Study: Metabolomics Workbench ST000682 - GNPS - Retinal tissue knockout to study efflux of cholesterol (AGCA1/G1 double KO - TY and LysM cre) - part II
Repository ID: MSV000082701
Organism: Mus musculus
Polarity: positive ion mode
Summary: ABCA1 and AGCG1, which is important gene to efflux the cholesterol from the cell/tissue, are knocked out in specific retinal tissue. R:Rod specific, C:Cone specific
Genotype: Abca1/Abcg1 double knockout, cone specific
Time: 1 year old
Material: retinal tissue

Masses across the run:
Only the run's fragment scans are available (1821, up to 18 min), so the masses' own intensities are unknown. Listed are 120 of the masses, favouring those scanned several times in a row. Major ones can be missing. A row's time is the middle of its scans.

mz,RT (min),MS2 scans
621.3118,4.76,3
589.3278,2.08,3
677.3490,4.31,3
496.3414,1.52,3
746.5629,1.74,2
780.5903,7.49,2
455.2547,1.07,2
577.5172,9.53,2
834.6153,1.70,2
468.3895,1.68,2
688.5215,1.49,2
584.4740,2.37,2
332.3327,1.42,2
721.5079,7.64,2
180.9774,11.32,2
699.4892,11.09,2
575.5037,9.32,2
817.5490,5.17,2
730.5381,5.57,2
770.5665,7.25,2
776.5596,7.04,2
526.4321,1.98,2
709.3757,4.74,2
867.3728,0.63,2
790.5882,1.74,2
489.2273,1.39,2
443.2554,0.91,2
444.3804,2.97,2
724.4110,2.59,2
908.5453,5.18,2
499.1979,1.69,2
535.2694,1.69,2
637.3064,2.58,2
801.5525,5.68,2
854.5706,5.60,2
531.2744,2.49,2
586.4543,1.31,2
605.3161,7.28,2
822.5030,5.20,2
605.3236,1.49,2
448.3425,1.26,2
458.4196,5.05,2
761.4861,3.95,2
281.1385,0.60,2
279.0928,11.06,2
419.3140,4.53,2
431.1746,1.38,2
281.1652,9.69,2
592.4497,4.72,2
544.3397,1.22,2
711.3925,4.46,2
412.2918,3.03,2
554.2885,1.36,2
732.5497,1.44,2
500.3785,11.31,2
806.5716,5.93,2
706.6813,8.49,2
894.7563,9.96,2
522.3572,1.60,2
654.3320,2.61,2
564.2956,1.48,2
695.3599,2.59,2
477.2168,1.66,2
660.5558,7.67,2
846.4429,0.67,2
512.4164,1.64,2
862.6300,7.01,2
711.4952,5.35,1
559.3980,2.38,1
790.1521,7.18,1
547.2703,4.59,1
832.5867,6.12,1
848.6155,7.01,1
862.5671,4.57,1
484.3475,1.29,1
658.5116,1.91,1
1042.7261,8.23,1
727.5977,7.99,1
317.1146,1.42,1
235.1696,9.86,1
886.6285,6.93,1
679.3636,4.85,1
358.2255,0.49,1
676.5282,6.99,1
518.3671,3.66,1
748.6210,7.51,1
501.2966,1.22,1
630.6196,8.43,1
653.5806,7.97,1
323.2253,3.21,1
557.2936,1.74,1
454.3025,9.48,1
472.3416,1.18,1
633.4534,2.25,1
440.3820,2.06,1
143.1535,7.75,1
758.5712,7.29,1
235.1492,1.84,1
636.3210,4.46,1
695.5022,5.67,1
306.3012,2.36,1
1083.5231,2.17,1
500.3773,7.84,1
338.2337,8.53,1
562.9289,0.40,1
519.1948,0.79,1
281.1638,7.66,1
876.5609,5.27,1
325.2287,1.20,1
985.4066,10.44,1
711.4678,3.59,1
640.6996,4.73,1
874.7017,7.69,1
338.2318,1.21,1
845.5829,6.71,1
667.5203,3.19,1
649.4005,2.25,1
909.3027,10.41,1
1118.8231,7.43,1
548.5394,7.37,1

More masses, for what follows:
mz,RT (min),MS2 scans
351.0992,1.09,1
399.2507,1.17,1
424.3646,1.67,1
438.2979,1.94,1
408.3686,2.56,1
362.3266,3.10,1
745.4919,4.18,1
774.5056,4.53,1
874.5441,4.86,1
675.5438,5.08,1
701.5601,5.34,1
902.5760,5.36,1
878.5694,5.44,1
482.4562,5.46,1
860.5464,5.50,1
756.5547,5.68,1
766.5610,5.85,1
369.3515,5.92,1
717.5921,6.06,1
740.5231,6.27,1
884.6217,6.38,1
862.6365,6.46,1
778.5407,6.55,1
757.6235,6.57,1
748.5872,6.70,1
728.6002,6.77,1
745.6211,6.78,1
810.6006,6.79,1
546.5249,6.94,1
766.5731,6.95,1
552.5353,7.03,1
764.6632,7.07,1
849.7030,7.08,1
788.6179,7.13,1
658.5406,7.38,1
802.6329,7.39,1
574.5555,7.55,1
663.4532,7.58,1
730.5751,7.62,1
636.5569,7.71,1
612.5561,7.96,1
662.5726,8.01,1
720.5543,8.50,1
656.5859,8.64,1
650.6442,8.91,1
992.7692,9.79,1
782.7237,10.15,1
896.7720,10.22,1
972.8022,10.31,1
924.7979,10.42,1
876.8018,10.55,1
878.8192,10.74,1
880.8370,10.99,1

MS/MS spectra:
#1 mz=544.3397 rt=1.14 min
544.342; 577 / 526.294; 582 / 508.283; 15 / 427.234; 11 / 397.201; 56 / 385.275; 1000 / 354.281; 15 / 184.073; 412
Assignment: Probably LPC 20:4, C28H50NO7P, as [M+H]+. Estimated probability 0.72.
Peak assignments: 544.342 = C28H51NO7P+ precursor; 385.275 = C25H37O3+; 184.073 = C5H15NO4P+

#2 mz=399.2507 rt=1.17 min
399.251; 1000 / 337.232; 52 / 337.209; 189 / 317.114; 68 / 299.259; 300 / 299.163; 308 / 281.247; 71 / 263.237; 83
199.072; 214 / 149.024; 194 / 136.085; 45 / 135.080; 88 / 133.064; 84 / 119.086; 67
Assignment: [M+H]+ of C18H39O7P; best candidate, uncertain: Tri(butoxyethyl)phosphate, CCCCOCCOP(=O)(OCCOCCCC)OCCOCCCC. Estimated probability 0.58. Likely class: Organic phosphoric acids and derivatives.
Chance of each structure for C18H39O7P [M+H]+: Tri(butoxyethyl)phosphate, CCCCOCCOP(=O)(OCCOCCCC)OCCOCCCC 63%; tris[2-(2-methylpropoxy)ethyl] phosphate, CC(C)COCCOP(=O)(OCCOCC(C)C)OCCOCC(C)C 6%; tris[1-(2-methylpropoxy)ethyl] phosphate, CC(C)COC(C)OP(=O)(OC(C)OCC(C)C)OC(C)OCC(C)C 6%; something else 25%
Peak assignments: 399.251 = C18H40O7P+ precursor; 299.259 = C18H35O3+; 299.163 = C12H28O6P+; 199.072 = C6H16O5P+; 135.080 = C9H11O+; 133.064 = C9H9O+; 119.086 = C9H11+

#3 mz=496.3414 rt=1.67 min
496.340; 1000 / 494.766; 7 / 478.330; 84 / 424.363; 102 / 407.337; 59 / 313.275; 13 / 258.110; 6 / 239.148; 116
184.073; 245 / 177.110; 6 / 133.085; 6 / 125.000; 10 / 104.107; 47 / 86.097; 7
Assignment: lysophosphatidylcholine; LPC 16:0; C24H50NO7P; [M+H]+.
Peak assignments: 496.340 = C24H51NO7P+ precursor; 478.330 = C24H49NO6P+; 313.275 = C19H37O3+; 184.073 = C5H15NO4P+; 125.000 = C2H6O4P+; 104.107 = C5H14NO+

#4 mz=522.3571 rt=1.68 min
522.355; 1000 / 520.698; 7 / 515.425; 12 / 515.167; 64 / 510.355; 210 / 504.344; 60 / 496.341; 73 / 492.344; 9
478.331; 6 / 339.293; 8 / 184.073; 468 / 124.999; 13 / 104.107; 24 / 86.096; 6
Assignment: Fragments are those of a lysophosphatidylcholine. Mass fits LPC 18:1, C26H52NO7P, as [M+H]+.
Peak assignments: 522.355 = C26H53NO7P+ precursor; 504.344 = C26H51NO6P+; 496.341 = C24H51NO7P+; 184.073 = C5H15NO4P+; 104.107 = C5H14NO+

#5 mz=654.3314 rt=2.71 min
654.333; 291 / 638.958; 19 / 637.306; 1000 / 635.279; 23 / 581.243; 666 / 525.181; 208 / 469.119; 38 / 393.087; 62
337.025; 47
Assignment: [M+NH4]+ of C33H50O8P2; best candidate, uncertain: CC(C)(C)c1ccc(OP2(=O)OCC3(CO2)COP(=O)(Oc2ccc(C(C)(C)C)cc2C(C)(C)C)OC3)c(C(C)(C)C)c1. Estimated probability 0.63.
Chance of each structure for C33H50O8P2 [M+NH4]+: CC(C)(C)c1ccc(OP2(=O)OCC3(CO2)COP(=O)(Oc2ccc(C(C)(C)C)cc2C(C)(C)C)OC3)c(C(C)(C)C)c1 63%; something else 37%
Peak assignments: 654.333 = C33H54NO8P2+ precursor; 637.306 = C33H51O8P2+; 581.243 = C29H43O8P2+; 525.181 = C25H35O8P2+; 393.087 = C15H23O8P2+

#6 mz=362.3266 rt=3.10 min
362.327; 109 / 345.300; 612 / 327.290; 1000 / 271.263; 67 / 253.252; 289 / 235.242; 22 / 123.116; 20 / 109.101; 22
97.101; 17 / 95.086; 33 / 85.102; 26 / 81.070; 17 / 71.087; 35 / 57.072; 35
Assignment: Probably MG 17:0, C20H40O4, as [M+NH4]+. Estimated probability 0.83.
Peak assignments: 362.327 = C20H44NO4+ precursor; 345.300 = C20H41O4+; 327.290 = C20H39O3+; 271.263 = C17H35O2+; 253.252 = C17H33O+

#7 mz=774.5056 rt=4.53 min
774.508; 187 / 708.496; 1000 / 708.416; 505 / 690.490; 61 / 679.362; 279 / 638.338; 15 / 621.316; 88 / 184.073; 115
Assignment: A weak lead: PC 36:8, C44H72NO8P, [M+H]+. A better scan would help confirm this. Estimated probability 0.67.
Peak assignments: 774.508 = C44H73NO8P+ precursor; 708.496 = C40H71NO7P+; 184.073 = C5H15NO4P+

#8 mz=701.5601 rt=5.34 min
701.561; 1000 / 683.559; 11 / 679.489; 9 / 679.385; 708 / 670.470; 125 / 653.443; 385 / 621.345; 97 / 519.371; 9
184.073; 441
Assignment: [M+H]+ of SM 34:2;O2, C39H77N2O6P (rule-based lipid annotation).
Peak assignments: 701.561 = C39H78N2O6P+ precursor; 184.073 = C5H15NO4P+

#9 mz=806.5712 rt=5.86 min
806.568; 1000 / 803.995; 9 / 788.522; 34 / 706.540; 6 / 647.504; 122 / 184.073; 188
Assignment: phosphatidylcholine; PC 38:6; C46H80NO8P; [M+H]+.
Peak assignments: 806.568 = C46H81NO8P+ precursor; 184.073 = C5H15NO4P+

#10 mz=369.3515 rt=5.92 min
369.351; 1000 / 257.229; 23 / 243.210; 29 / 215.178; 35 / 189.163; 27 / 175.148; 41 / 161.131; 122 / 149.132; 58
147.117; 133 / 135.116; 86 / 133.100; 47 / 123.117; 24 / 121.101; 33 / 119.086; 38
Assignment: [M+H-H2O]+ of C27H46O; a weak lead is Cholesterol, CC(C)CCCC(C)C1CCC2C3CC=C4CC(O)CCC4(C)C3CCC12C or something close to it. Estimated probability 0.60. Likely class: Steroids and steroid derivatives.
Chance of each structure for C27H46O [M+H-H2O]+: Cholesterol, CC(C)CCCC(C)C1CCC2C3CC=C4CC(O)CCC4(C)C3CCC12C 30%; something else 70%
Peak assignments: 369.351 = C27H45+ precursor; 243.210 = C18H27+; 189.163 = C14H21+; 175.148 = C13H19+; 149.132 = C11H17+; 147.117 = C11H15+; 135.116 = C10H15+; 133.100 = C10H13+; 123.117 = C9H15+; 121.101 = C9H13+; 119.086 = C9H11+

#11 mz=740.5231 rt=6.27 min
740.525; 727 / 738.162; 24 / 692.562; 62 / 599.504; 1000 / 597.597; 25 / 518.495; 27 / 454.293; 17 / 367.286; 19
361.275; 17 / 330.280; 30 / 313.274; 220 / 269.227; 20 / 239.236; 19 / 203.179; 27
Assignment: PE 36:4, C41H74NO8P, [M+H]+; phosphatidylethanolamine by its class-specific fragments.
Peak assignments: 740.525 = C41H75NO8P+ precursor; 599.504 = C39H67O4+; 313.274 = C19H37O3+

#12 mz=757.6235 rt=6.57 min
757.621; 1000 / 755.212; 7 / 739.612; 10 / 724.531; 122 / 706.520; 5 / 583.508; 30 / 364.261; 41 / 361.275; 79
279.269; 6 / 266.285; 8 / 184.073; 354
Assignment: Lipid: SM 38:2;O2 (C43H85N2O6P, [M+H]+).
Peak assignments: 757.621 = C43H86N2O6P+ precursor; 184.073 = C5H15NO4P+

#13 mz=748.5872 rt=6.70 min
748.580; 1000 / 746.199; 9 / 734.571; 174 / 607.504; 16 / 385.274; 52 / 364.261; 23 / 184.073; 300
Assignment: Level 3: PC 33:0 | C41H82NO8P | [M+H]+.
Peak assignments: 748.580 = C41H83NO8P+ precursor; 734.571 = C40H81NO8P+; 607.504 = C34H72O6P+; 385.274 = C25H37O3+; 364.261 = C18H39NO4P+; 184.073 = C5H15NO4P+

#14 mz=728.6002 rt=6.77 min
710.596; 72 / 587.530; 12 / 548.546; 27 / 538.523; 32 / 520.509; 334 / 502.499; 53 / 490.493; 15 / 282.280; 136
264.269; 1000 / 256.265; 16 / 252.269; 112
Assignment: [M+H]+ of HexCer 18:1;O2/18:0, C42H81NO8 (rule-based lipid annotation).
Peak assignments: 710.596 = C42H80NO7+; 520.509 = C34H66NO2+; 502.499 = C34H64NO+; 282.280 = C18H36NO+; 264.269 = C18H34N+; 252.269 = C17H34N+

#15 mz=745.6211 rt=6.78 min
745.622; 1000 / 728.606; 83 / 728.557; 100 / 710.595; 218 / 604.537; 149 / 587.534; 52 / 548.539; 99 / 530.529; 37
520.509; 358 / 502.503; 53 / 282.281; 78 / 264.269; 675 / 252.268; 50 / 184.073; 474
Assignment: [M+H]+ of SM 37:1;O2, C42H85N2O6P (rule-based lipid annotation).
Peak assignments: 745.622 = C42H86N2O6P+ precursor; 548.539 = C36H70NO2+; 530.529 = C36H68NO+; 520.509 = C34H66NO2+; 264.269 = C18H34N+; 252.268 = C17H34N+; 184.073 = C5H15NO4P+

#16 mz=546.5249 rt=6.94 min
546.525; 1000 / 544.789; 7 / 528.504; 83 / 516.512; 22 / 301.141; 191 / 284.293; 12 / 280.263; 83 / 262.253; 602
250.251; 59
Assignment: A weak lead: Cer 36:2;O2, C36H69NO3, [M+H-H2O]+. Estimated probability 0.54.
Peak assignments: 546.525 = C36H68NO2+ precursor; 280.263 = C18H34NO+; 262.253 = C18H32N+

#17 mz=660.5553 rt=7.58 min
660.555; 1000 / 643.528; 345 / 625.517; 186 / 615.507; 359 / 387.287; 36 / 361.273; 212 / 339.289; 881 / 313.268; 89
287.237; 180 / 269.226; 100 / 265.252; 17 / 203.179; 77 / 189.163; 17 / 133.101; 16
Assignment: Lipid: DG 18:1_20:4 (C41H70O5, [M+NH4]+). Double-bond positions are not determined.
Peak assignments: 660.555 = C41H74NO5+ precursor; 643.528 = C41H71O5+; 625.517 = C41H69O4+; 387.287 = C25H39O3+; 361.273 = C23H37O3+; 339.289 = C21H39O3+; 287.237 = C20H31O+; 269.226 = C20H29+; 203.179 = C15H23+

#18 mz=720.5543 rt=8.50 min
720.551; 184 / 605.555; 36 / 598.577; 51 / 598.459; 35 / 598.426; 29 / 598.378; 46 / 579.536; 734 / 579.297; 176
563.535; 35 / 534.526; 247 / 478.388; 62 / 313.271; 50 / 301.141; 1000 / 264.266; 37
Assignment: PE 34:0, C39H78NO8P, [M+H]+; phosphatidylethanolamine by its class-specific fragments.
Peak assignments: 720.551 = C39H79NO8P+ precursor; 598.577 = C37H76NO4+; 579.536 = C37H71O4+; 534.526 = C35H68NO2+; 301.141 = C11H26O7P+

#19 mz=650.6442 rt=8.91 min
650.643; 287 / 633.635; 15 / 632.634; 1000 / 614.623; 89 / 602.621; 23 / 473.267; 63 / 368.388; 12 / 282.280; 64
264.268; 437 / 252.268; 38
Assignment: [M+H]+ of Cer 18:1;O2/24:0, C42H83NO3 (rule-based lipid annotation).
Peak assignments: 650.643 = C42H84NO3+ precursor; 632.634 = C42H82NO2+; 614.623 = C42H80NO+; 282.280 = C18H36NO+; 264.268 = C18H34N+

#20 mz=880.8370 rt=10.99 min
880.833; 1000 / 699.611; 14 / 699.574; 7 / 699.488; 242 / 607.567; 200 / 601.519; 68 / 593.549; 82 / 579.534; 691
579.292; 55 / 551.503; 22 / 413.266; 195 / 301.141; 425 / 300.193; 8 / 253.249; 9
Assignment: Level 3: TG 52:0 | C55H106O6 | [M+NH4]+.
Peak assignments: 880.833 = C55H110NO6+ precursor; 607.567 = C39H75O4+; 593.549 = C38H73O4+; 579.534 = C37H71O4+

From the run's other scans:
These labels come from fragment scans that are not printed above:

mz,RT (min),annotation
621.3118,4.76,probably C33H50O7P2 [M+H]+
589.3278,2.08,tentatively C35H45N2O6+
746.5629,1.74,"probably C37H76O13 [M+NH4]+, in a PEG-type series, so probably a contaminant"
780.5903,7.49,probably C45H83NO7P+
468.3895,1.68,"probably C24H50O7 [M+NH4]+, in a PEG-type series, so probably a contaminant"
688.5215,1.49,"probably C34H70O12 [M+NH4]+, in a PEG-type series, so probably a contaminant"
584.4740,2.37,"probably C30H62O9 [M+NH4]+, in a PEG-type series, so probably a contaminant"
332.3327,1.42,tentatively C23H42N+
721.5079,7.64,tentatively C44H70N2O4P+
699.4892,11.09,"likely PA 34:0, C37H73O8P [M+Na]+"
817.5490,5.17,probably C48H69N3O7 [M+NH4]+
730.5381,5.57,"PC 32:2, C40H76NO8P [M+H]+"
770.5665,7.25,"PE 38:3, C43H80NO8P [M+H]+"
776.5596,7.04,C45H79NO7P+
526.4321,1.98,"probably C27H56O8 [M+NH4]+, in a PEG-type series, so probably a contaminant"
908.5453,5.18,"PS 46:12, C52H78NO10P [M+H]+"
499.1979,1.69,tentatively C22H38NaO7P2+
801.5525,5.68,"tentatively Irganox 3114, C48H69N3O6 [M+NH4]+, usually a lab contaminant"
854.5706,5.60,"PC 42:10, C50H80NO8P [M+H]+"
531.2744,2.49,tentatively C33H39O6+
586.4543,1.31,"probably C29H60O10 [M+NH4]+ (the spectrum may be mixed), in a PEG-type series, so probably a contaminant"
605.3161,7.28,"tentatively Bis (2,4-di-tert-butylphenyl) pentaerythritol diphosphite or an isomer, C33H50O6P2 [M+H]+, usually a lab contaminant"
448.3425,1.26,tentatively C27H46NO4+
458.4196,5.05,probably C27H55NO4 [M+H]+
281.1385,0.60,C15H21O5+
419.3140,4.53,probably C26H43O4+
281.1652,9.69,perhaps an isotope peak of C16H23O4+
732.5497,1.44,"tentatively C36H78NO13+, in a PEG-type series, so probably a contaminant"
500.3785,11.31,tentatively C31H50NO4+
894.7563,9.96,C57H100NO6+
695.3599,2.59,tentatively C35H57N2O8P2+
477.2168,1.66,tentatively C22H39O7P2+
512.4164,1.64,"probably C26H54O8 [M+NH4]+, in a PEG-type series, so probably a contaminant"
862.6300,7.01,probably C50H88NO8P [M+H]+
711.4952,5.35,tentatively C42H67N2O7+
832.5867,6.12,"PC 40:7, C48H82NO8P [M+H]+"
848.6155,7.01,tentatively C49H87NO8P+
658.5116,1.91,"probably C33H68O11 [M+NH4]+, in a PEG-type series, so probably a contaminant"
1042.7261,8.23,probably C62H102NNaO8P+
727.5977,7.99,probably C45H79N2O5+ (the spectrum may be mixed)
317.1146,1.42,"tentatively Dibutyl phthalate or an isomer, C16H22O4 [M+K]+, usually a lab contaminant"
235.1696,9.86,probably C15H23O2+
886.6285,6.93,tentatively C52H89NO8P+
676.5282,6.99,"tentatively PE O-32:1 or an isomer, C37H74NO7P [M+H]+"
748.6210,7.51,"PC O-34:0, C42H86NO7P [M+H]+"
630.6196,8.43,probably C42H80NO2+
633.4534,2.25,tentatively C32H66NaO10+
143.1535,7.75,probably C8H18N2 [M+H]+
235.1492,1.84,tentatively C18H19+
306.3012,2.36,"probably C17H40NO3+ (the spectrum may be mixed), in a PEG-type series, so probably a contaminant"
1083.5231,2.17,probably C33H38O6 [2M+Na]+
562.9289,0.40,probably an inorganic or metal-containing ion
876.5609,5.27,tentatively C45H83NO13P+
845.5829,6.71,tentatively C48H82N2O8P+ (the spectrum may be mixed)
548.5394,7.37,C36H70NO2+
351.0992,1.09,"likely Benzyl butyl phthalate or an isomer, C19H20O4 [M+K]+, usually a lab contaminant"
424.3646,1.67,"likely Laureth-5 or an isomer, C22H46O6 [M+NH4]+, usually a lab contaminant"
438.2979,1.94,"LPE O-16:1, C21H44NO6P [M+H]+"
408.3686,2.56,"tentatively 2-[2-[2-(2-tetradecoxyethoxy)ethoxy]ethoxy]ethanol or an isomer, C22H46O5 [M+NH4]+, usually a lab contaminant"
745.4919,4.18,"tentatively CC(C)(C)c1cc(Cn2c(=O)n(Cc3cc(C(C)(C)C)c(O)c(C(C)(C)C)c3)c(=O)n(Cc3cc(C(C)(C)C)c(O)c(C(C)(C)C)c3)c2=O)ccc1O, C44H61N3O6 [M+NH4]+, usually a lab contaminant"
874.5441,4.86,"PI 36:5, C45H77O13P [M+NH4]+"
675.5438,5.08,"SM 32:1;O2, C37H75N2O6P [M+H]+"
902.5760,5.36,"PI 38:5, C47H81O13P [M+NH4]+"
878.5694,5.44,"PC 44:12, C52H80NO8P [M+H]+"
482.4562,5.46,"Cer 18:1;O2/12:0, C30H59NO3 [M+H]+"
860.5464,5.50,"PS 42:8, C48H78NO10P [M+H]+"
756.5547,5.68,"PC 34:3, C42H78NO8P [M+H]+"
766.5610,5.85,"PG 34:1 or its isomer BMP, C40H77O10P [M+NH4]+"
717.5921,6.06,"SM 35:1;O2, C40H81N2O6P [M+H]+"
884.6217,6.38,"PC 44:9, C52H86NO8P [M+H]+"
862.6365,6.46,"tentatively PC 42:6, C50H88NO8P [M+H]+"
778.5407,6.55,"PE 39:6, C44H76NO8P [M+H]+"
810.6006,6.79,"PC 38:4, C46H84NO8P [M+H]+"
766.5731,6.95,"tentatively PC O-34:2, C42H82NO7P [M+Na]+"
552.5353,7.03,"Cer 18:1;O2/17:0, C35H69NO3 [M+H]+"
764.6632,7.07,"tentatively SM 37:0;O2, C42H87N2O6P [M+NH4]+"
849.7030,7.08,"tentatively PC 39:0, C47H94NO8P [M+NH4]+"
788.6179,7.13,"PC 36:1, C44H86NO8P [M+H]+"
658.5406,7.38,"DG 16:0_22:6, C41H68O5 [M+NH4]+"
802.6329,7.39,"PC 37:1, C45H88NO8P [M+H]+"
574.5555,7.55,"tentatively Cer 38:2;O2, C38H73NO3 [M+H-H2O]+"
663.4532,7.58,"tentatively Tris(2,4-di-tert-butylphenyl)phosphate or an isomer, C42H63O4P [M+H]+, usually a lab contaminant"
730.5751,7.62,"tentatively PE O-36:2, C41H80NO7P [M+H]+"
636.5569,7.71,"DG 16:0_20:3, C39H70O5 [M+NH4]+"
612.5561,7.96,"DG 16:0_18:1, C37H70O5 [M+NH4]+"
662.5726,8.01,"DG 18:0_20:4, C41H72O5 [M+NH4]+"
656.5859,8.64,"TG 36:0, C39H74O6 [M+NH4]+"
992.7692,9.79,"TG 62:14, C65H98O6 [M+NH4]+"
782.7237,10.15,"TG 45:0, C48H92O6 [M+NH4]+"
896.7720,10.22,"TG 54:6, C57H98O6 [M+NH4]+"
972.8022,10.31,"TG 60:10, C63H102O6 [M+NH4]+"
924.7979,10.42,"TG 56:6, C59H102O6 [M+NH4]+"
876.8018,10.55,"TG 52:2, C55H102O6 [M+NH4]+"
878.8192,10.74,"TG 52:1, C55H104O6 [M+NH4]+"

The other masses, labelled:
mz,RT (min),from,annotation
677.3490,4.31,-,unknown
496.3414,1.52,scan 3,"LPC 16:0, C24H50NO7P [M+H]+"
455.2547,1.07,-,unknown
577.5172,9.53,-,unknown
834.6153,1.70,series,"probably an ethoxylated polymer, in a series 44.026 Da apart in neutral mass"
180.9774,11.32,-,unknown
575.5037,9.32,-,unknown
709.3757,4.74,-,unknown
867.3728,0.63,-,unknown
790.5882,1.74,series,"probably an ethoxylated polymer, in a series 44.026 Da apart in neutral mass"
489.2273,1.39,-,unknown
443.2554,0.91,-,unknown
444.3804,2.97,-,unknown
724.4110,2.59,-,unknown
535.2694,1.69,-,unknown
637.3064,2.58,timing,"probably [M+H]+ of the molecule that gives 654.3320 (C33H50O8P2), usually a lab contaminant"
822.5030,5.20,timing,probably [M+Na]+ of the molecule that gives 817.5490 (C48H69N3O7)
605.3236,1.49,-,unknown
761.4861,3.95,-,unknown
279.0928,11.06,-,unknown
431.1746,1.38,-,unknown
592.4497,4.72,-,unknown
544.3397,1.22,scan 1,"likely LPC 20:4, C28H50NO7P [M+H]+"
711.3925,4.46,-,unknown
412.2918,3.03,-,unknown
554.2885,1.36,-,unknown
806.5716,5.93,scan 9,"PC 38:6, C46H80NO8P [M+H]+"
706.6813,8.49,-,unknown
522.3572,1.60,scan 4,"LPC 18:1, C26H52NO7P [M+H]+"
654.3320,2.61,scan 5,"tentatively CC(C)(C)c1ccc(OP2(=O)OCC3(CO2)COP(=O)(Oc2ccc(C(C)(C)C)cc2C(C)(C)C)OC3)c(C(C)(C)C)c1, C33H50O8P2 [M+NH4]+, usually a lab contaminant"
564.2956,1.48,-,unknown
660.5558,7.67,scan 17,"DG 18:1_20:4, C41H70O5 [M+NH4]+"
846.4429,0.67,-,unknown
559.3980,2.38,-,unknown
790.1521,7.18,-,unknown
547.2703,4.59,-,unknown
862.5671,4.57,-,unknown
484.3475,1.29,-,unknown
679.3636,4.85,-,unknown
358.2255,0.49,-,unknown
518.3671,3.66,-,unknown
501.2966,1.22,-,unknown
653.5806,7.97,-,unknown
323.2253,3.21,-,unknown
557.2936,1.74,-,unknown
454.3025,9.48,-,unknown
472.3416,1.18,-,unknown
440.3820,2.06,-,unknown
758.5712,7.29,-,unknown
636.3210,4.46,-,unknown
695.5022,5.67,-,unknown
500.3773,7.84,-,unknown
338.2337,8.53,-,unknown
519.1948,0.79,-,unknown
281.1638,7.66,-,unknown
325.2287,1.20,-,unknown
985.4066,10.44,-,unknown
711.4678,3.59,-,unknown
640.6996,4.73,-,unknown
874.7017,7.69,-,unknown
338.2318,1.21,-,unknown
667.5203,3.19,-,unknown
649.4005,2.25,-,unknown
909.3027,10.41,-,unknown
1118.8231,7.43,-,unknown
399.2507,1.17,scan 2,"tentatively Tri(butoxyethyl)phosphate, C18H39O7P [M+H]+, usually a lab contaminant"
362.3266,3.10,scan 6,"likely MG 17:0, C20H40O4 [M+NH4]+"
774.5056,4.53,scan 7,"tentatively PC 36:8, C44H72NO8P [M+H]+"
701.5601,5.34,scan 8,"SM 34:2;O2, C39H77N2O6P [M+H]+"
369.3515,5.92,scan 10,"tentatively Cholesterol or an isomer, C27H46O [M+H-H2O]+"
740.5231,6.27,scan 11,"PE 36:4, C41H74NO8P [M+H]+"
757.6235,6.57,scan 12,"SM 38:2;O2, C43H85N2O6P [M+H]+"
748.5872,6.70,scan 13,"PC 33:0, C41H82NO8P [M+H]+"
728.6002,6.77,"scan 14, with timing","HexCer 18:1;O2/18:0, C42H81NO8 [M+H]+, though it may just be [M+H-NH3]+ of the molecule that gives 745.6211 (SM 37:1;O2)"
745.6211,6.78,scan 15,"SM 37:1;O2, C42H85N2O6P [M+H]+"
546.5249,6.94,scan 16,"tentatively Cer 36:2;O2, C36H69NO3 [M+H-H2O]+"
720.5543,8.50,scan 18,"PE 34:0, C39H78NO8P [M+H]+"
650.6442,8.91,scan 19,"Cer 18:1;O2/24:0, C42H83NO3 [M+H]+"
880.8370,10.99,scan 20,"TG 52:0, C55H106O6 [M+NH4]+"

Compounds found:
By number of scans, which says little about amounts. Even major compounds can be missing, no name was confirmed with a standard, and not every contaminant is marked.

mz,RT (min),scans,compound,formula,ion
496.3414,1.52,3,LPC 16:0,C24H50NO7P,[M+H]+
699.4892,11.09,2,likely PA 34:0,C37H73O8P,[M+Na]+
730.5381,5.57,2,PC 32:2,C40H76NO8P,[M+H]+
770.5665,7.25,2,PE 38:3,C43H80NO8P,[M+H]+
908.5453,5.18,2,PS 46:12,C52H78NO10P,[M+H]+
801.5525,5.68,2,"tentatively Irganox 3114, usually a lab contaminant",C48H69N3O6,[M+NH4]+
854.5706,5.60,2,PC 42:10,C50H80NO8P,[M+H]+
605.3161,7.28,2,"tentatively Bis (2,4-di-tert-butylphenyl) pentaerythritol diphosphite or an isomer, usually a lab contaminant",C33H50O6P2,[M+H]+
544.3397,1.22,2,likely LPC 20:4,C28H50NO7P,[M+H]+
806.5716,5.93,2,PC 38:6,C46H80NO8P,[M+H]+
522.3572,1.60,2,LPC 18:1,C26H52NO7P,[M+H]+
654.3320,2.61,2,"tentatively CC(C)(C)c1ccc(OP2(=O)OCC3(CO2)COP(=O)(Oc2ccc(C(C)(C)C)cc2C(C)(C)C)OC3)c(C(C)(C)C)c1, usually a lab contaminant",C33H50O8P2,[M+NH4]+
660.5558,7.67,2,DG 18:1_20:4,C41H70O5,[M+NH4]+
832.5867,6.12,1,PC 40:7,C48H82NO8P,[M+H]+
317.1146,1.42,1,"tentatively Dibutyl phthalate or an isomer, usually a lab contaminant",C16H22O4,[M+K]+
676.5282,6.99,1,tentatively PE O-32:1 or an isomer,C37H74NO7P,[M+H]+
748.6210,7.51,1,PC O-34:0,C42H86NO7P,[M+H]+
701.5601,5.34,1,SM 34:2;O2,C39H77N2O6P,[M+H]+
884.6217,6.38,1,PC 44:9,C52H86NO8P,[M+H]+
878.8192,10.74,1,TG 52:1,C55H104O6,[M+NH4]+
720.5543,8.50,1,PE 34:0,C39H78NO8P,[M+H]+
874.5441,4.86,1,PI 36:5,C45H77O13P,[M+NH4]+
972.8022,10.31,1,TG 60:10,C63H102O6,[M+NH4]+
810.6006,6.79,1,PC 38:4,C46H84NO8P,[M+H]+
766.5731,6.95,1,tentatively PC O-34:2,C42H82NO7P,[M+Na]+
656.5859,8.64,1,TG 36:0,C39H74O6,[M+NH4]+
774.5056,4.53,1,tentatively PC 36:8,C44H72NO8P,[M+H]+
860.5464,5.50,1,PS 42:8,C48H78NO10P,[M+H]+
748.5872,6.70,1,PC 33:0,C41H82NO8P,[M+H]+
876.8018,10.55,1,TG 52:2,C55H102O6,[M+NH4]+
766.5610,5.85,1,PG 34:1 or its isomer BMP,C40H77O10P,[M+NH4]+
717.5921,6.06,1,SM 35:1;O2,C40H81N2O6P,[M+H]+
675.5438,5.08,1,SM 32:1;O2,C37H75N2O6P,[M+H]+
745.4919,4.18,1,"tentatively CC(C)(C)c1cc(Cn2c(=O)n(Cc3cc(C(C)(C)C)c(O)c(C(C)(C)C)c3)c(=O)n(Cc3cc(C(C)(C)C)c(O)c(C(C)(C)C)c3)c2=O)ccc1O, usually a lab contaminant",C44H61N3O6,[M+NH4]+
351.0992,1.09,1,"likely Benzyl butyl phthalate or an isomer, usually a lab contaminant",C19H20O4,[M+K]+
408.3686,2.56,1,"tentatively 2-[2-[2-(2-tetradecoxyethoxy)ethoxy]ethoxy]ethanol or an isomer, usually a lab contaminant",C22H46O5,[M+NH4]+
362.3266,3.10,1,likely MG 17:0,C20H40O4,[M+NH4]+
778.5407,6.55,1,PE 39:6,C44H76NO8P,[M+H]+
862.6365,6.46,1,tentatively PC 42:6,C50H88NO8P,[M+H]+
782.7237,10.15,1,TG 45:0,C48H92O6,[M+NH4]+
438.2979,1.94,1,LPE O-16:1,C21H44NO6P,[M+H]+
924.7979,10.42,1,TG 56:6,C59H102O6,[M+NH4]+
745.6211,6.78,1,SM 37:1;O2,C42H85N2O6P,[M+H]+
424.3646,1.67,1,"likely Laureth-5 or an isomer, usually a lab contaminant",C22H46O6,[M+NH4]+
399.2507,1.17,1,"tentatively Tri(butoxyethyl)phosphate, usually a lab contaminant",C18H39O7P,[M+H]+
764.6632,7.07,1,tentatively SM 37:0;O2,C42H87N2O6P,[M+NH4]+
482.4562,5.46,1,Cer 18:1;O2/12:0,C30H59NO3,[M+H]+
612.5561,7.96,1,DG 16:0_18:1,C37H70O5,[M+NH4]+
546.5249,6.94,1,tentatively Cer 36:2;O2,C36H69NO3,[M+H-H2O]+
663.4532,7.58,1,"tentatively Tris(2,4-di-tert-butylphenyl)phosphate or an isomer, usually a lab contaminant",C42H63O4P,[M+H]+
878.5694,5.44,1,PC 44:12,C52H80NO8P,[M+H]+
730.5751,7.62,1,tentatively PE O-36:2,C41H80NO7P,[M+H]+
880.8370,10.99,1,TG 52:0,C55H106O6,[M+NH4]+
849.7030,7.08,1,tentatively PC 39:0,C47H94NO8P,[M+NH4]+
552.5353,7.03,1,Cer 18:1;O2/17:0,C35H69NO3,[M+H]+
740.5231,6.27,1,PE 36:4,C41H74NO8P,[M+H]+
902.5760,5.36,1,PI 38:5,C47H81O13P,[M+NH4]+
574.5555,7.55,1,tentatively Cer 38:2;O2,C38H73NO3,[M+H-H2O]+
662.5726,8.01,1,DG 18:0_20:4,C41H72O5,[M+NH4]+
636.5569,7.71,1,DG 16:0_20:3,C39H70O5,[M+NH4]+
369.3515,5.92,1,tentatively Cholesterol or an isomer,C27H46O,[M+H-H2O]+
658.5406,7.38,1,DG 16:0_22:6,C41H68O5,[M+NH4]+
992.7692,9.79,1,TG 62:14,C65H98O6,[M+NH4]+
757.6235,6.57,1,SM 38:2;O2,C43H85N2O6P,[M+H]+
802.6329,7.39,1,PC 37:1,C45H88NO8P,[M+H]+
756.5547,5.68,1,PC 34:3,C42H78NO8P,[M+H]+
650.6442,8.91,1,Cer 18:1;O2/24:0,C42H83NO3,[M+H]+
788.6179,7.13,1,PC 36:1,C44H86NO8P,[M+H]+
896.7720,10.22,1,TG 54:6,C57H98O6,[M+NH4]+